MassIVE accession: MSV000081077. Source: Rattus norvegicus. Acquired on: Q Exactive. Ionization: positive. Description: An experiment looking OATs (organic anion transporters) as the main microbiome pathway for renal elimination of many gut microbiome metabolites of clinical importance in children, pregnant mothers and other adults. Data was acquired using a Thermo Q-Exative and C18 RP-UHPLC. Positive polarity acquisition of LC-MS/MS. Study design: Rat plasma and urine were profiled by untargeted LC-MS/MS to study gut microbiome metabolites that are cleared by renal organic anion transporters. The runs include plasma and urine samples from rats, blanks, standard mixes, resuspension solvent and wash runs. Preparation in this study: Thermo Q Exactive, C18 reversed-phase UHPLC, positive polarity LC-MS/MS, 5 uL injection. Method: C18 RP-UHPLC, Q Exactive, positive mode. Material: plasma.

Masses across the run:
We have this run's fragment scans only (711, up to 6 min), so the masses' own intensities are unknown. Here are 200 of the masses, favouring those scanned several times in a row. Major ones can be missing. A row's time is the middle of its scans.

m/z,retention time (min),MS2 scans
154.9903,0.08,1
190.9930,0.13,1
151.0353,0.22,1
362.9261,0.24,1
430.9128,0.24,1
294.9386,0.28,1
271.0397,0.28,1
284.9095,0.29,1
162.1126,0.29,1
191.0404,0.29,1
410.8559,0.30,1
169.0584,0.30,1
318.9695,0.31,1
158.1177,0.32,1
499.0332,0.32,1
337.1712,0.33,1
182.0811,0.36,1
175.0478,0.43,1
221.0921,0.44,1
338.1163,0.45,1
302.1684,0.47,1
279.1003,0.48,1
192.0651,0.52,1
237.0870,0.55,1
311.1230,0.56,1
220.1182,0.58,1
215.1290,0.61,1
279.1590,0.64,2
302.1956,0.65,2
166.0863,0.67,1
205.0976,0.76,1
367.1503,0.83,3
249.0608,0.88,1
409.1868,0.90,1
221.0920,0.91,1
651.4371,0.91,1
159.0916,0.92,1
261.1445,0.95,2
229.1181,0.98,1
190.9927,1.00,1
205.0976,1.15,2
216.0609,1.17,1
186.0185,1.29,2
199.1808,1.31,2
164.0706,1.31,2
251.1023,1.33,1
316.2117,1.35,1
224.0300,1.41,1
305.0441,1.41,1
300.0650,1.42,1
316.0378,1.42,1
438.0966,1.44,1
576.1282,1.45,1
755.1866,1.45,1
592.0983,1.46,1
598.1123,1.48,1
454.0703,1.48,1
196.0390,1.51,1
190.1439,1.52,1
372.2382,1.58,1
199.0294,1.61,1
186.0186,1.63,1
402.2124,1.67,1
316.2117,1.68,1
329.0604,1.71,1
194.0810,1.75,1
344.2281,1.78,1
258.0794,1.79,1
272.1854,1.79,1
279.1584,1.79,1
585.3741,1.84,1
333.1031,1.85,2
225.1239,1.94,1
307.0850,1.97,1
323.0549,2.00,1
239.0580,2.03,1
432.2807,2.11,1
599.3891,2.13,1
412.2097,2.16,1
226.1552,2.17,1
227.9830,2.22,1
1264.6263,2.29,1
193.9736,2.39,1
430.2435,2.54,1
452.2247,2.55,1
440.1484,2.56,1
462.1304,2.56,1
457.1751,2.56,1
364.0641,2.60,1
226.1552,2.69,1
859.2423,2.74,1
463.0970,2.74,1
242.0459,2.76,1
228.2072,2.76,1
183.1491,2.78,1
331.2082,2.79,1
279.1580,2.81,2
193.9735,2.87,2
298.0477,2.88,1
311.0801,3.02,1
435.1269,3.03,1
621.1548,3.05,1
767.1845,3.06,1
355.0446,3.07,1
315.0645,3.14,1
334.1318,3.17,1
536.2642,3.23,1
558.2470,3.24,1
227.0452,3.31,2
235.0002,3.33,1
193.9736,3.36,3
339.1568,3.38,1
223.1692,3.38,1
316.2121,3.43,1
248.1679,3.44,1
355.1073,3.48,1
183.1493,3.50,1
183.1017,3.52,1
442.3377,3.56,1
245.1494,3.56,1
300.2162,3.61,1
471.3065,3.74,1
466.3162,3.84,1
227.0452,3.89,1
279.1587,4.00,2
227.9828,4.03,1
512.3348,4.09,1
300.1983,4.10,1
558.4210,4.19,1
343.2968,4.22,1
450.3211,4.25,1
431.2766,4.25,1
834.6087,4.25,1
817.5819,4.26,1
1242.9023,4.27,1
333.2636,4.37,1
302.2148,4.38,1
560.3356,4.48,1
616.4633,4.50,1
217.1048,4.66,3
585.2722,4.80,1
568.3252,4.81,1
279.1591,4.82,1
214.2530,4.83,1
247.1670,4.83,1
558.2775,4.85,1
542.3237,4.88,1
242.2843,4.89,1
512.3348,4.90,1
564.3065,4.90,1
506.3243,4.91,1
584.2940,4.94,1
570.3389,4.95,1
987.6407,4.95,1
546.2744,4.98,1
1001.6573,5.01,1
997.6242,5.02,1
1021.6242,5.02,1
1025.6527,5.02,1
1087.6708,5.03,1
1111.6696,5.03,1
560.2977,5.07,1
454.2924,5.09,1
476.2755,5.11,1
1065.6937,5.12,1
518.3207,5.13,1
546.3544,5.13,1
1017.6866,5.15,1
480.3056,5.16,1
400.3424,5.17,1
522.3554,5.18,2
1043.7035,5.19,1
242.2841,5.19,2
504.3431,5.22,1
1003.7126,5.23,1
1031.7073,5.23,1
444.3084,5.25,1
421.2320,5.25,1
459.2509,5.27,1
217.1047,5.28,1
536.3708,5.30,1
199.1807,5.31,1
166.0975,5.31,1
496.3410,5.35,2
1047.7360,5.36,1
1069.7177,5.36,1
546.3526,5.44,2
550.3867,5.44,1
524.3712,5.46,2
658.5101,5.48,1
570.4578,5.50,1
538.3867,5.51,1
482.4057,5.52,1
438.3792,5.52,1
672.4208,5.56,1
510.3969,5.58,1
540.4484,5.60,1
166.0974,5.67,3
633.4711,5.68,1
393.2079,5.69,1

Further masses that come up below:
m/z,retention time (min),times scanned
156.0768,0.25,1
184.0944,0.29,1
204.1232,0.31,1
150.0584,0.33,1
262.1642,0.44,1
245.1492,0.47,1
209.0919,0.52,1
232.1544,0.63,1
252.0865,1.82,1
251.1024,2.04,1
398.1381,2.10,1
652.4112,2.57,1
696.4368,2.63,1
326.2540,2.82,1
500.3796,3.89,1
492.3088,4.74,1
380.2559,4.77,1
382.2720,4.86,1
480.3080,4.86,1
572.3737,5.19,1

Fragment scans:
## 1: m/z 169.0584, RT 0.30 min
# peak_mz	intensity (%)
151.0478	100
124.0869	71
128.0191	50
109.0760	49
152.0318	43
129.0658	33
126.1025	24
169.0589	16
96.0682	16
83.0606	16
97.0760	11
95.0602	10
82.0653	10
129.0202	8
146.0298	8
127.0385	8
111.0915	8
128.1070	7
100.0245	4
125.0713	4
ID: Fragments: 152.0318 C5H7NNaO3+, 151.0478 C5H8N2NaO2+, 129.0658 C5H9N2O2+. Likely Glutamine, NC(=O)CCC(N)C(=O)O (C5H10N2O3, [M+Na]+). Likely class: Carboxylic acids and derivatives.
Structure candidates for C5H10N2O3 [M+Na]+, most likely first: Glutamine, NC(=O)CCC(N)C(=O)O: 0.89; not listed: 0.11

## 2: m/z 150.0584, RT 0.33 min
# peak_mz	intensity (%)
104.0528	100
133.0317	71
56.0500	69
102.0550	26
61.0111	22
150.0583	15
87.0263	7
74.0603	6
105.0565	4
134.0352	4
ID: The precursor loses H3N (ammonia) to 133.0317, CH2O2 (formic acid (or H2O + CO)) to 104.0528, CH4S (methanethiol) to 102.0550. Putatively Methionine (C5H11NO2S, [M+H]+): C(N)(CCSC)C(=O)O Regioisomers cannot be ruled out by MS2.

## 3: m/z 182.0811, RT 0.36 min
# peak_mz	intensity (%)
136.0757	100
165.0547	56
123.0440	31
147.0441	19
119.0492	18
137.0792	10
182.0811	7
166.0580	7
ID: Fragments: 165.0547 C9H9O3+, 147.0441 C9H7O2+, 136.0757 C8H10NO+, 123.0440 C7H7O2+. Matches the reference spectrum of Tyrosine. Formula C9H11NO3, ion [M+H]+, structure c1cc(CC(N)C(=O)O)ccc1O. Regioisomers cannot be ruled out by MS2.

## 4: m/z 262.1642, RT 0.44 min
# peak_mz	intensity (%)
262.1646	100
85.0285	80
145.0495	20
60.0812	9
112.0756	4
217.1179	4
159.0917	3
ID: acylcarnitine; CAR 5:0;O; C12H23NO5; [M+H]+. The places of the oxygens and of any double bond are not determined.

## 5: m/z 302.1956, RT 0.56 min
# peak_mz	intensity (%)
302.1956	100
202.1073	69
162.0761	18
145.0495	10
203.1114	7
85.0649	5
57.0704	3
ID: Fragment formulas: 202.1073 C9H16NO4+, 162.0761 C6H12NO4+, 145.0495 C6H9O4+, 85.0649 C5H9O+. Likely CC1(C)CC(O)CC(C)(C)N1CCOC(=O)CCC(=O)O (C15H27NO5, [M+H]+).
Structure candidates for C15H27NO5 [M+H]+, most likely first: CC1(C)CC(O)CC(C)(C)N1CCOC(=O)CCC(=O)O: 0.73; not listed: 0.27

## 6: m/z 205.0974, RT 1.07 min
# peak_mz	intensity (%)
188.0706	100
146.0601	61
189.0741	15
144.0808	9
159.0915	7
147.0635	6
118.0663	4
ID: Losses: H3N (ammonia) to 188.0706. Level 2: Tryptophan | C11H12N2O2 | [M+H]+ | NC(Cc1c[nH]c2ccccc12)C(=O)O The spectrum does not separate it from O=C(O)CNCc1c[nH]c2ccccc12. Class: Indoles and derivatives.

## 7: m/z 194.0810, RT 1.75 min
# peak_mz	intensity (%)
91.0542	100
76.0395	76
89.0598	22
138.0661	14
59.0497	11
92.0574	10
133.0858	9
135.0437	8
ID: Assigned ions: 135.0437 C8H7O2+, 91.0542 C7H7+, 89.0598 C4H9O2+, 76.0395 C2H6NO2+, 59.0497 C3H7O+. [M+H]+ of C10H11NO3; best candidate, uncertain: Phenylacetylglycine, O=C(O)CNC(=O)Cc1ccccc1. Likely class: Carboxylic acids and derivatives.
Structure candidates for C10H11NO3 [M+H]+, most likely first: Phenylacetylglycine, O=C(O)CNC(=O)Cc1ccccc1: 0.67; not listed: 0.33

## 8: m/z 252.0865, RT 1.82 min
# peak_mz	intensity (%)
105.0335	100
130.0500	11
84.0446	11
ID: Fragments: 130.0500 C5H8NO3+, 105.0335 C7H5O+. Likely 2-(phenylcarbonylamino)pentanedioic acid, O=C(O)CCC(NC(=O)c1ccccc1)C(=O)O (C12H13NO5, [M+H]+). Likely class: Carboxylic acids and derivatives.
Structure candidates for C12H13NO5 [M+H]+, most likely first: 2-(phenylcarbonylamino)pentanedioic acid, O=C(O)CCC(NC(=O)c1ccccc1)C(=O)O: 0.80; not listed: 0.20

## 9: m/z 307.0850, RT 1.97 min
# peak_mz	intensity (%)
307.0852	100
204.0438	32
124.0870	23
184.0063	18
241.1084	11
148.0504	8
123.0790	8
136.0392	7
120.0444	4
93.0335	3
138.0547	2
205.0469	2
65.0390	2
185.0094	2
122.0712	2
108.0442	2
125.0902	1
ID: Assigned product ions: 241.1084 C13H13N4O+, 204.0438 C6H10N3O3S+, 184.0063 C7H6NO3S+, 148.0504 C7H6N3O+, 136.0392 C7H6NO2+, 124.0870 C6H10N3+. Likely Cc1cc(C)nc(NS(=O)(=O)c2ccc(NC=O)cc2)n1 (C13H14N4O3S, [M+H]+).
Structure candidates for C13H14N4O3S [M+H]+, most likely first: Cc1cc(C)nc(NS(=O)(=O)c2ccc(NC=O)cc2)n1: 0.73; not listed: 0.27

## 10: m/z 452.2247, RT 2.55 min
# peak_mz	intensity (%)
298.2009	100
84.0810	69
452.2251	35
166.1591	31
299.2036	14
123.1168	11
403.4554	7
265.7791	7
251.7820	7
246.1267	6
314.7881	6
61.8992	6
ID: Peaks explained: 298.2009 C16H28NO4+, 166.1591 C11H20N+, 123.1168 C9H15+, 84.0810 C5H10N+. [M+Na]+ of C21H35NO8; best candidate, uncertain: COC(=O)CCC(=O)OCCN1C(C)(C)CC(OC(=O)CCC(=O)OC)CC1(C)C.
Structure candidates for C21H35NO8 [M+Na]+, most likely first: COC(=O)CCC(=O)OCCN1C(C)(C)CC(OC(=O)CCC(=O)OC)CC1(C)C: 0.51; not listed: 0.49

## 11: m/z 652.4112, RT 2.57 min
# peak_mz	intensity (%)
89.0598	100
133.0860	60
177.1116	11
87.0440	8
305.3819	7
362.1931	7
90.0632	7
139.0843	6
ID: Assigned ions: 177.1116 C8H17O4+, 133.0860 C6H13O3+, 89.0598 C4H9O2+, 87.0440 C4H7O2+. Likely HO-PEG14-OH, OCCOCCOCCOCCOCCOCCOCCOCCOCCOCCOCCOCCOCCOCCO (C28H58O15, [M+NH4]+). Likely class: Organooxygen compounds.
Structure candidates for C28H58O15 [M+NH4]+, most likely first: HO-PEG14-OH, OCCOCCOCCOCCOCCOCCOCCOCCOCCOCCOCCOCCOCCOCCO: 0.85; not listed: 0.15

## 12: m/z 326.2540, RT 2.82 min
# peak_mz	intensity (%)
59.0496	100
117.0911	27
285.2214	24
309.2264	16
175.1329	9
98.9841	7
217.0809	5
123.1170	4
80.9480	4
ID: Peaks explained: 309.2264 C15H33O6+, 175.1329 C9H19O3+, 117.0911 C6H13O2+, 59.0496 C3H7O+. [M+NH4]+ of C15H32O6; best candidate, uncertain: PPG (5), CC(O)COC(C)COC(C)COC(C)COC(C)CO. Likely class: Organooxygen compounds.
Structure candidates for C15H32O6 [M+NH4]+, most likely first: PPG (5), CC(O)COC(C)COC(C)COC(C)COC(C)CO: 0.69; OCCCOCCCOCCCOCCCOCCCO: 0.09; CC(O)COCC(C)OC(C)COCC(C)OC(C)CO: 0.03; not listed: 0.19

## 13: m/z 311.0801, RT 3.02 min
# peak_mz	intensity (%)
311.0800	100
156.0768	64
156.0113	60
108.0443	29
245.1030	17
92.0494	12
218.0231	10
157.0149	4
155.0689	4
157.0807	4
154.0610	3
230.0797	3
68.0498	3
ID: Assigned ions: 245.1030 C12H13N4O2+, 156.0768 C6H10N3O2+, 156.0113 C6H6NO2S+, 108.0443 C6H6NO+. Level 2: Sulfadimethoxine | C12H14N4O4S | [M+H]+ | COc1cc(NS(=O)(=O)c2ccc(N)cc2)nc(OC)n1 Ambiguous: Sulfadoxine (COc1ncnc(NS(=O)(=O)c2ccc(N)cc2)c1OC) fits too.

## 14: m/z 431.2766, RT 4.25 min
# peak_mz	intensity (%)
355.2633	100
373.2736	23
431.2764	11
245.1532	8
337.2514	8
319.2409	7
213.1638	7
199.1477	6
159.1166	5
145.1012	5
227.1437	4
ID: Fragments: 373.2736 C24H37O3+, 355.2633 C24H35O2+, 245.1532 C16H21O2+. [M+Na]+ of C24H40O5. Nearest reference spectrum cholic acid, C(CC(C)C1CCC2C3C(O)CC4CC(O)CCC4(C)C3CC(O)C12C)C(=O)O; the fit is partial, so an isomer is as likely. Ambiguous: 3a,4b,7a-trihydroxy-5b-cholanoic acid (CC(CCC(=O)O)C1CCC2C3C(O)CC4C(O)C(O)CCC4(C)C3CCC12C) fits too.

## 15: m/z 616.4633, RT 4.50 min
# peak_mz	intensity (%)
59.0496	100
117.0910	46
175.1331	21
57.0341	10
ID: Fragment formulas: 175.1331 C9H19O3+, 117.0910 C6H13O2+, 59.0496 C3H7O+, 57.0341 C3H5O+. Likely PPG (10), CC(O)COC(C)COC(C)COC(C)COC(C)COC(C)COC(C)COC(C)COC(C)COC(C)CO (C30H62O11, [M+NH4]+). Likely class: Organooxygen compounds.
Structure candidates for C30H62O11 [M+NH4]+, most likely first: PPG (10), CC(O)COC(C)COC(C)COC(C)COC(C)COC(C)COC(C)COC(C)COC(C)COC(C)CO: 0.81; CC(O)COC(C)COC(C)COC(C)COC(C)COCC(C)OCC(C)OCC(C)OCC(C)OCC(C)O: 0.06; not listed: 0.13

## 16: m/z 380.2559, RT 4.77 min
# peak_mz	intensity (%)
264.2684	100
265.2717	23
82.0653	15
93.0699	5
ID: Assigned ions: 93.0699 C7H9+, 82.0653 C5H8N+. Probably SPBP 18:1;O2, C18H38NO5P, as [M+H]+.

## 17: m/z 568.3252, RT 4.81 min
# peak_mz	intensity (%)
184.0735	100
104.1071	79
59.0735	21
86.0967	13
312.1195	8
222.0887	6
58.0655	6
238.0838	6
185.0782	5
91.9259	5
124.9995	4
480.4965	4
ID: A weak lead: PE 21:1;O2, C26H50NO10P, [M+H]+. The call may need more than this one scan.

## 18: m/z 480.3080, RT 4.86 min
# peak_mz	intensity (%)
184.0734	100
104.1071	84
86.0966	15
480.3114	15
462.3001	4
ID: Fragment formulas: 184.0734 C5H15NO4P+, 104.1071 C5H14NO+, 86.0966 C5H12N+. lysophosphatidylcholine; LPC 15:1; C23H46NO7P; [M+H]+.

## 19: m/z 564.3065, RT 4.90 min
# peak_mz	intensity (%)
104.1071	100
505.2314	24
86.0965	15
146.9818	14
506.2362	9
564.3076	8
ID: Assigned ions: 505.2314 C25H39NaO7P+, 146.9818 C2H5NaO4P+, 104.1071 C5H14NO+, 86.0965 C5H12N+. A weak lead: LPC 20:5, C28H48NO7P, [M+Na]+.

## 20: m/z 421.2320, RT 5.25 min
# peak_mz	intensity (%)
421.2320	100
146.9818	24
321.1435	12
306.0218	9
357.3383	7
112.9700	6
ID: Assigned product ions: 321.1435 C12H27NaO6P+, 146.9818 C2H5NaO4P+. [M+Na]+ of C18H39O7P; best candidate, uncertain: Tri(butoxyethyl)phosphate, CCCCOCCOP(=O)(OCCOCCCC)OCCOCCCC.
Structure candidates for C18H39O7P [M+Na]+, most likely first: Tri(butoxyethyl)phosphate, CCCCOCCOP(=O)(OCCOCCCC)OCCOCCCC: 0.67; 2-[2-(2-dodecoxyethoxy)ethoxy]ethyl dihydrogen phosphate, CCCCCCCCCCCCOCCOCCOCCOP(=O)(O)O: 0.04; not listed: 0.29

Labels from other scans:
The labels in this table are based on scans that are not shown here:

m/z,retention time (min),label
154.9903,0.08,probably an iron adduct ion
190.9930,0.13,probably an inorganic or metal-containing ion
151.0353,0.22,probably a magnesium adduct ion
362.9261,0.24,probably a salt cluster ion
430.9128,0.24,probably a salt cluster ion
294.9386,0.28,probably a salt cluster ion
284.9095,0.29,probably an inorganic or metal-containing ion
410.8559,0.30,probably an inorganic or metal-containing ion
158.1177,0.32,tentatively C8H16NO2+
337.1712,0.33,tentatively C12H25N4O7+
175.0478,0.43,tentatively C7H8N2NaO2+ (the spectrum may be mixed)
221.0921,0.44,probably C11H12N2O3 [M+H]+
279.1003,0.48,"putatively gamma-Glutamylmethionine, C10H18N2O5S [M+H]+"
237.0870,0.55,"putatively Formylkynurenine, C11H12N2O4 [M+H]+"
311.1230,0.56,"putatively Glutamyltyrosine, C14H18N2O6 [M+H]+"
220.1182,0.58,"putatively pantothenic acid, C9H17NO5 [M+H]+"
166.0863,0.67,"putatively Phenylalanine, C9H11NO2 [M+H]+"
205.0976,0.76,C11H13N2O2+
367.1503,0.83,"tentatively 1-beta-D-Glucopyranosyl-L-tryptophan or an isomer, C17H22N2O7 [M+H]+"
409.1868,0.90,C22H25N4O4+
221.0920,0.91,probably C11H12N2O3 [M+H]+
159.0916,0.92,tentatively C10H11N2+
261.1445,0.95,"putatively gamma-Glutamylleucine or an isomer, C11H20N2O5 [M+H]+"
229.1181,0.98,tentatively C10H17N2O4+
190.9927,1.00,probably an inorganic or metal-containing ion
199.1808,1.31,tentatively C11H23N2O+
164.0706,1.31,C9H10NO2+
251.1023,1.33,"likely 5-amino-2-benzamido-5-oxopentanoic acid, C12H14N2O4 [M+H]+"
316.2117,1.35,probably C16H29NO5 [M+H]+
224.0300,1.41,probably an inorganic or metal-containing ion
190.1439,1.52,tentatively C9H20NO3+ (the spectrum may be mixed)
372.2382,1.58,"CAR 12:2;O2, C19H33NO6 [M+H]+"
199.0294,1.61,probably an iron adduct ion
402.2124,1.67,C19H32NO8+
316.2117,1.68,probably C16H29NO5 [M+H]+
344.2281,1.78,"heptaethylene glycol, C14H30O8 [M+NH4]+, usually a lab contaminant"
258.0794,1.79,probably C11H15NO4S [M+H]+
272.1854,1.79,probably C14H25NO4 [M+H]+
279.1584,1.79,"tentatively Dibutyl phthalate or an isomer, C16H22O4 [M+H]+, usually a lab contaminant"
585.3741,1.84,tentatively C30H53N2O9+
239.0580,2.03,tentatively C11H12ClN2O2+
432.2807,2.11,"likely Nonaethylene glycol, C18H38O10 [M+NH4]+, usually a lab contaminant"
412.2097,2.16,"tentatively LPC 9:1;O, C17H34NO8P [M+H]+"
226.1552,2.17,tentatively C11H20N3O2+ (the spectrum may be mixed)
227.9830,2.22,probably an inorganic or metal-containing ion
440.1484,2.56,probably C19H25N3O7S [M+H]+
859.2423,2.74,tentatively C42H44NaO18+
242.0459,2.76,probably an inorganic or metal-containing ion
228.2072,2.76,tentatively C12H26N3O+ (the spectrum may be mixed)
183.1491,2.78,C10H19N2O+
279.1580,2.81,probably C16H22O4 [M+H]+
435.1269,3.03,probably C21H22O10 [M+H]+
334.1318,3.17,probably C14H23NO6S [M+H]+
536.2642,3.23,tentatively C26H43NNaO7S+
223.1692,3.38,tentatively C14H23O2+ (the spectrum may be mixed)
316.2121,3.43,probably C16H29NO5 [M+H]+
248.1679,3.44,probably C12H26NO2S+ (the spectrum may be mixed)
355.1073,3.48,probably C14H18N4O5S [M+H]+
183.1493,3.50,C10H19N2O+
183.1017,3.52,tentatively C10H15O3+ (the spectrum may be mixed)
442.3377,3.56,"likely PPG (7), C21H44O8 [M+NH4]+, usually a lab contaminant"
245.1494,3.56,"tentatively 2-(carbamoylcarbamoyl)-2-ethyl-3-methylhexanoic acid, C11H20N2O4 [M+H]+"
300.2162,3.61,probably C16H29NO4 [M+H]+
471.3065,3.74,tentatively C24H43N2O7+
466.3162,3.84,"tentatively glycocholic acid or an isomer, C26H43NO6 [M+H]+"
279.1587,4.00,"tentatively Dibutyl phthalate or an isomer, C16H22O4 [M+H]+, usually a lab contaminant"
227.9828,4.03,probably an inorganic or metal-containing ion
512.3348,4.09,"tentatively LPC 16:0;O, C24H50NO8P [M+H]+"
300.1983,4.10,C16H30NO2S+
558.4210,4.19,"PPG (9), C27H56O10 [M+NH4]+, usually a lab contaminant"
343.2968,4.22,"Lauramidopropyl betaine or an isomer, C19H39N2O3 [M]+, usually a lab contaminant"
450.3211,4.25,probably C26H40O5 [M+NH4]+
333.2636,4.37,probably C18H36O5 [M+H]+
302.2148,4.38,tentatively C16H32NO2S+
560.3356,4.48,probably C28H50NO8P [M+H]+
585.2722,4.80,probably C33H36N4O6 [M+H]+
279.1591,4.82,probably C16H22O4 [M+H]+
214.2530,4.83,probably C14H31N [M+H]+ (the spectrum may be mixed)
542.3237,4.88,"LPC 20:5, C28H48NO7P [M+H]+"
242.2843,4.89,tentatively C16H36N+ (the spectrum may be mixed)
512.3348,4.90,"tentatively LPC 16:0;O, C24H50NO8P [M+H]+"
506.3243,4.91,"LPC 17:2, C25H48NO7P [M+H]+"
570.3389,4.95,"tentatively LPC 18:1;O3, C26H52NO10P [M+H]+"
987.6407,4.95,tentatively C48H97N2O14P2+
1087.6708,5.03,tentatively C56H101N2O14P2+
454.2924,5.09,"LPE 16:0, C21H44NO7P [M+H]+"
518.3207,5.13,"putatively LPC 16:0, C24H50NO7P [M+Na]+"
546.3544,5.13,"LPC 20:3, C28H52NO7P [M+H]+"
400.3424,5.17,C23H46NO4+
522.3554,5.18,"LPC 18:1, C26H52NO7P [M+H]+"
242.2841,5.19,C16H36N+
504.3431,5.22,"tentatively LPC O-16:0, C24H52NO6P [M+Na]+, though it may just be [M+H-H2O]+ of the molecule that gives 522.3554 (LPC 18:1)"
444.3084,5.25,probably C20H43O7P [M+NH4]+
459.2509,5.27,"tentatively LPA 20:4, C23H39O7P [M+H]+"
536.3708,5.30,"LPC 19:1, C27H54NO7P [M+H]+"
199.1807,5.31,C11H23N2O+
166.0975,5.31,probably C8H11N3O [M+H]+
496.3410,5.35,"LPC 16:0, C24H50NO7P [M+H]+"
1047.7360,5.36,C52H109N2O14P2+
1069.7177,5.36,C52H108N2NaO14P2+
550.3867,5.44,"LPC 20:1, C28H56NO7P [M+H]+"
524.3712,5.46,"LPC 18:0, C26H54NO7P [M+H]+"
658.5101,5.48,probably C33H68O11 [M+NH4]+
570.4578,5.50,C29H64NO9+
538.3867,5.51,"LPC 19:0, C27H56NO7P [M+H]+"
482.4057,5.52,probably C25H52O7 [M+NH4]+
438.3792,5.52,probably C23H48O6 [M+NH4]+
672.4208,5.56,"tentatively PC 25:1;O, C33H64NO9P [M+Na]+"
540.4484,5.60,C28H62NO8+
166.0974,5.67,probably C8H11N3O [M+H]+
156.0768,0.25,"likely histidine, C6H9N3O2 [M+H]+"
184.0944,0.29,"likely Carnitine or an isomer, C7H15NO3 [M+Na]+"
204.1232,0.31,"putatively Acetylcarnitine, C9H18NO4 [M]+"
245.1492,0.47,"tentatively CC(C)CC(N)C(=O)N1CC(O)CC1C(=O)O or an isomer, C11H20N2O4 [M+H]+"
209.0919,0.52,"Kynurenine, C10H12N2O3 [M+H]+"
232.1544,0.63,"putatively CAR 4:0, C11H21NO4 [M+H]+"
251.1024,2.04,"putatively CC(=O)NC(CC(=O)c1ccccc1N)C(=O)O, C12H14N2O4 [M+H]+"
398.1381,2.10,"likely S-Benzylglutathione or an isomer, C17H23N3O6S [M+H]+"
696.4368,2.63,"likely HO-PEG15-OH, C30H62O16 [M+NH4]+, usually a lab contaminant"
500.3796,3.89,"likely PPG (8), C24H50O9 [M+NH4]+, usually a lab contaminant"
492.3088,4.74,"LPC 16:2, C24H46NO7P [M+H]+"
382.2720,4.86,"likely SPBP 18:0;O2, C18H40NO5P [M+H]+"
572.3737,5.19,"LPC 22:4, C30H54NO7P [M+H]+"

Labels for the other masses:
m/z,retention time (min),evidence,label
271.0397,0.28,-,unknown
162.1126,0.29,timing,probably [M+H]+ of the molecule that gives 184.0944 (likely Carnitine or an isomer)
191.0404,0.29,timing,probably [M+2Na-H]+ of the molecule that gives 169.0584 (likely Glutamine)
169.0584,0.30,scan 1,"likely Glutamine, C5H10N2O3 [M+Na]+"
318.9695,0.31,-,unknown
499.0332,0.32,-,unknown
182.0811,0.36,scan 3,"putatively Tyrosine, C9H11NO3 [M+H]+"
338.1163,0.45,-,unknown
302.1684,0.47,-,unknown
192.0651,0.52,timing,probably [M+H-NH3]+ of the molecule that gives 209.0919 (Kynurenine)
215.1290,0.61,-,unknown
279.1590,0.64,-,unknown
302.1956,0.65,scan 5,"likely CC1(C)CC(O)CC(C)(C)N1CCOC(=O)CCC(=O)O, C15H27NO5 [M+H]+, usually a lab contaminant"
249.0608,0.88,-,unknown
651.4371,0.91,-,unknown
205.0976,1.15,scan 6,"putatively Tryptophan or an isomer, C11H12N2O2 [M+H]+"
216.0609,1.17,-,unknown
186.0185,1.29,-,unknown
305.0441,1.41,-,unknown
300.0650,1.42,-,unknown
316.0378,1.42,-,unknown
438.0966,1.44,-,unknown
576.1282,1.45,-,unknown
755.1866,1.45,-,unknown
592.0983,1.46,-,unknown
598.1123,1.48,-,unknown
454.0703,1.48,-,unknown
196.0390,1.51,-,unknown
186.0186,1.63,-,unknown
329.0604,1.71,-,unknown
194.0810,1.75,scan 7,"tentatively Phenylacetylglycine, C10H11NO3 [M+H]+"
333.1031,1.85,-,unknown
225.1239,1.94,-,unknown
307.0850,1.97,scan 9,"likely Cc1cc(C)nc(NS(=O)(=O)c2ccc(NC=O)cc2)n1, C13H14N4O3S [M+H]+"
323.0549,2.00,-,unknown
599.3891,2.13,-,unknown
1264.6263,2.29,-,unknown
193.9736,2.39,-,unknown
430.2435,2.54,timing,"probably [M+H]+ of the molecule that gives 452.2247 (C21H35NO8), usually a lab contaminant"
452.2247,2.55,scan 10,"tentatively COC(=O)CCC(=O)OCCN1C(C)(C)CC(OC(=O)CCC(=O)OC)CC1(C)C, C21H35NO8 [M+Na]+, usually a lab contaminant"
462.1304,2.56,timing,probably [M+Na]+ of the molecule that gives 440.1484 (C19H25N3O7S)
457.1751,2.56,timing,probably [M+NH4]+ of the molecule that gives 440.1484 (C19H25N3O7S)
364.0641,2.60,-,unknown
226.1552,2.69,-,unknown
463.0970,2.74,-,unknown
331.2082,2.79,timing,"probably [M+Na]+ of the molecule that gives 326.2540 (tentatively PPG (5)), usually a lab contaminant"
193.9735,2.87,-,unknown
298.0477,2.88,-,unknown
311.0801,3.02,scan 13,"putatively Sulfadimethoxine or an isomer, C12H14N4O4S [M+H]+, often an added standard"
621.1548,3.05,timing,"probably [2M+H]+ of the molecule that gives 311.0801 (putatively Sulfadimethoxine or an isomer), often an added standard"
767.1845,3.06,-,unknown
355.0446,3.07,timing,"probably [M+2Na-H]+ of the molecule that gives 311.0801 (putatively Sulfadimethoxine or an isomer), often an added standard"
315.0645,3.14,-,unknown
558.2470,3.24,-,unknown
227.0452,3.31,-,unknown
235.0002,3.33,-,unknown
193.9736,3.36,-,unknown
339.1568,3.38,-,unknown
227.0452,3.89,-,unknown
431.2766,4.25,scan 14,"tentatively cholic acid or an isomer, C24H40O5 [M+Na]+"
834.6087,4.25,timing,probably [2M+NH4]+ of the molecule that gives 431.2766 (tentatively cholic acid or an isomer)
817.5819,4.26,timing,probably [2M+H]+ of the molecule that gives 431.2766 (tentatively cholic acid or an isomer)
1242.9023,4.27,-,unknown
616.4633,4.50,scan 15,"likely PPG (10), C30H62O11 [M+NH4]+, usually a lab contaminant"
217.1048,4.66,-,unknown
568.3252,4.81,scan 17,"tentatively PE 21:1;O2, C26H50NO10P [M+H]+"
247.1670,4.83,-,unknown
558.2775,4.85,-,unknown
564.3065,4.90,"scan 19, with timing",probably [M+Na]+ of the molecule that gives 542.3237 (LPC 20:5)
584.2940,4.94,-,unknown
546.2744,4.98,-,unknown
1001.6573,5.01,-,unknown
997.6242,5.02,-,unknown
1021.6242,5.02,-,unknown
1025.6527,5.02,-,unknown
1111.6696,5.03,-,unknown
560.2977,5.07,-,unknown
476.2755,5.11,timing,probably [M+Na]+ of the molecule that gives 454.2924 (LPE 16:0)
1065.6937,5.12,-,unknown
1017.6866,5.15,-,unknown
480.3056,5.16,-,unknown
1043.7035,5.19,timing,probably [2M+H]+ of the molecule that gives 522.3554 (LPC 18:1)
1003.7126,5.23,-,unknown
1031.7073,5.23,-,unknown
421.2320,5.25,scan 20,"tentatively Tri(butoxyethyl)phosphate, C18H39O7P [M+Na]+, usually a lab contaminant"
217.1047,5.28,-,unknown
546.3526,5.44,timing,probably [M+Na]+ of the molecule that gives 524.3712 (LPC 18:0)
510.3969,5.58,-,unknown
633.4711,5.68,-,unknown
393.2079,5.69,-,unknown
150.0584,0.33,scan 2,"putatively Methionine, C5H11NO2S [M+H]+"
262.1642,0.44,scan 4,"CAR 5:0;O, C12H23NO5 [M+H]+"
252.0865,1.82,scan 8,"likely 2-(phenylcarbonylamino)pentanedioic acid, C12H13NO5 [M+H]+"
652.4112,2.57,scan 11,"likely HO-PEG14-OH, C28H58O15 [M+NH4]+, usually a lab contaminant"
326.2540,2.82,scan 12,"tentatively PPG (5), C15H32O6 [M+NH4]+, usually a lab contaminant"
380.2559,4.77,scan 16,"likely SPBP 18:1;O2, C18H38NO5P [M+H]+"
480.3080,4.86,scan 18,"LPC 15:1, C23H46NO7P [M+H]+"

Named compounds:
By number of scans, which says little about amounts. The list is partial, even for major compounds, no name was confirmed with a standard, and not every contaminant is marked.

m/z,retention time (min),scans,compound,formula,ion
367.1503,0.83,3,tentatively 1-beta-D-Glucopyranosyl-L-tryptophan or an isomer,C17H22N2O7,[M+H]+
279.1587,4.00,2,"tentatively Dibutyl phthalate or an isomer, usually a lab contaminant",C16H22O4,[M+H]+
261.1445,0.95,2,putatively gamma-Glutamylleucine or an isomer,C11H20N2O5,[M+H]+
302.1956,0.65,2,"likely CC1(C)CC(O)CC(C)(C)N1CCOC(=O)CCC(=O)O, usually a lab contaminant",C15H27NO5,[M+H]+
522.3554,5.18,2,LPC 18:1,C26H52NO7P,[M+H]+
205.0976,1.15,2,putatively Tryptophan or an isomer,C11H12N2O2,[M+H]+
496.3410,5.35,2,LPC 16:0,C24H50NO7P,[M+H]+
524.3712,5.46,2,LPC 18:0,C26H54NO7P,[M+H]+
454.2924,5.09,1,LPE 16:0,C21H44NO7P,[M+H]+
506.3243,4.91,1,LPC 17:2,C25H48NO7P,[M+H]+
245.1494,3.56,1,tentatively 2-(carbamoylcarbamoyl)-2-ethyl-3-methylhexanoic acid,C11H20N2O4,[M+H]+
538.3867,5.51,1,LPC 19:0,C27H56NO7P,[M+H]+
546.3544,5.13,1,LPC 20:3,C28H52NO7P,[M+H]+
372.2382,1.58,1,CAR 12:2;O2,C19H33NO6,[M+H]+
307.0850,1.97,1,likely Cc1cc(C)nc(NS(=O)(=O)c2ccc(NC=O)cc2)n1,C13H14N4O3S,[M+H]+
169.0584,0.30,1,likely Glutamine,C5H10N2O3,[M+Na]+
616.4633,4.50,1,"likely PPG (10), usually a lab contaminant",C30H62O11,[M+NH4]+
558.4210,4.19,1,"PPG (9), usually a lab contaminant",C27H56O10,[M+NH4]+
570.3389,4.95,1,tentatively LPC 18:1;O3,C26H52NO10P,[M+H]+
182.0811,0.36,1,putatively Tyrosine,C9H11NO3,[M+H]+
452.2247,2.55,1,"tentatively COC(=O)CCC(=O)OCCN1C(C)(C)CC(OC(=O)CCC(=O)OC)CC1(C)C, usually a lab contaminant",C21H35NO8,[M+Na]+
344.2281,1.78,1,"heptaethylene glycol, usually a lab contaminant",C14H30O8,[M+NH4]+
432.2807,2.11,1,"likely Nonaethylene glycol, usually a lab contaminant",C18H38O10,[M+NH4]+
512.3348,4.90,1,tentatively LPC 16:0;O,C24H50NO8P,[M+H]+
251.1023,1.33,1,likely 5-amino-2-benzamido-5-oxopentanoic acid,C12H14N2O4,[M+H]+
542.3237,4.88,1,LPC 20:5,C28H48NO7P,[M+H]+
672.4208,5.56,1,tentatively PC 25:1;O,C33H64NO9P,[M+Na]+
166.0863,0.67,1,putatively Phenylalanine,C9H11NO2,[M+H]+
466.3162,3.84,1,tentatively glycocholic acid or an isomer,C26H43NO6,[M+H]+
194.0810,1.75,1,tentatively Phenylacetylglycine,C10H11NO3,[M+H]+
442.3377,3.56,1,"likely PPG (7), usually a lab contaminant",C21H44O8,[M+NH4]+
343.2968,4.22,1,"Lauramidopropyl betaine or an isomer, usually a lab contaminant",C19H39N2O3,[M]+
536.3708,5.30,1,LPC 19:1,C27H54NO7P,[M+H]+
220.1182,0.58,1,putatively pantothenic acid,C9H17NO5,[M+H]+
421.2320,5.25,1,"tentatively Tri(butoxyethyl)phosphate, usually a lab contaminant",C18H39O7P,[M+Na]+
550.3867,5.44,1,LPC 20:1,C28H56NO7P,[M+H]+
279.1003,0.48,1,putatively gamma-Glutamylmethionine,C10H18N2O5S,[M+H]+
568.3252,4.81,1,tentatively PE 21:1;O2,C26H50NO10P,[M+H]+
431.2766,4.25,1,tentatively cholic acid or an isomer,C24H40O5,[M+Na]+
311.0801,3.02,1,"putatively Sulfadimethoxine or an isomer, often an added standard",C12H14N4O4S,[M+H]+
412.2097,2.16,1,tentatively LPC 9:1;O,C17H34NO8P,[M+H]+
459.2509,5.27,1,tentatively LPA 20:4,C23H39O7P,[M+H]+
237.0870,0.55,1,putatively Formylkynurenine,C11H12N2O4,[M+H]+
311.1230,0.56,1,putatively Glutamyltyrosine,C14H18N2O6,[M+H]+
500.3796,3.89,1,"likely PPG (8), usually a lab contaminant",C24H50O9,[M+NH4]+
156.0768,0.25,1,likely histidine,C6H9N3O2,[M+H]+
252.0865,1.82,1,likely 2-(phenylcarbonylamino)pentanedioic acid,C12H13NO5,[M+H]+
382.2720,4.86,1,likely SPBP 18:0;O2,C18H40NO5P,[M+H]+
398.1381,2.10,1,likely S-Benzylglutathione or an isomer,C17H23N3O6S,[M+H]+
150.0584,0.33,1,putatively Methionine,C5H11NO2S,[M+H]+
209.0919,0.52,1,Kynurenine,C10H12N2O3,[M+H]+
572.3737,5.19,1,LPC 22:4,C30H54NO7P,[M+H]+
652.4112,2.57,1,"likely HO-PEG14-OH, usually a lab contaminant",C28H58O15,[M+NH4]+
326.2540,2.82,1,"tentatively PPG (5), usually a lab contaminant",C15H32O6,[M+NH4]+
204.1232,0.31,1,putatively Acetylcarnitine,C9H18NO4,[M]+
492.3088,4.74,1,LPC 16:2,C24H46NO7P,[M+H]+
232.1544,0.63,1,putatively CAR 4:0,C11H21NO4,[M+H]+
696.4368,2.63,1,"likely HO-PEG15-OH, usually a lab contaminant",C30H62O16,[M+NH4]+
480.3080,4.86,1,LPC 15:1,C23H46NO7P,[M+H]+
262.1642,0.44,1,CAR 5:0;O,C12H23NO5,[M+H]+
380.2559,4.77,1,likely SPBP 18:1;O2,C18H38NO5P,[M+H]+
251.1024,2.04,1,putatively CC(=O)NC(CC(=O)c1ccccc1N)C(=O)O,C12H14N2O4,[M+H]+
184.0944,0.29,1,likely Carnitine or an isomer,C7H15NO3,[M+Na]+
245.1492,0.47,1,tentatively CC(C)CC(N)C(=O)N1CC(O)CC1C(=O)O or an isomer,C11H20N2O4,[M+H]+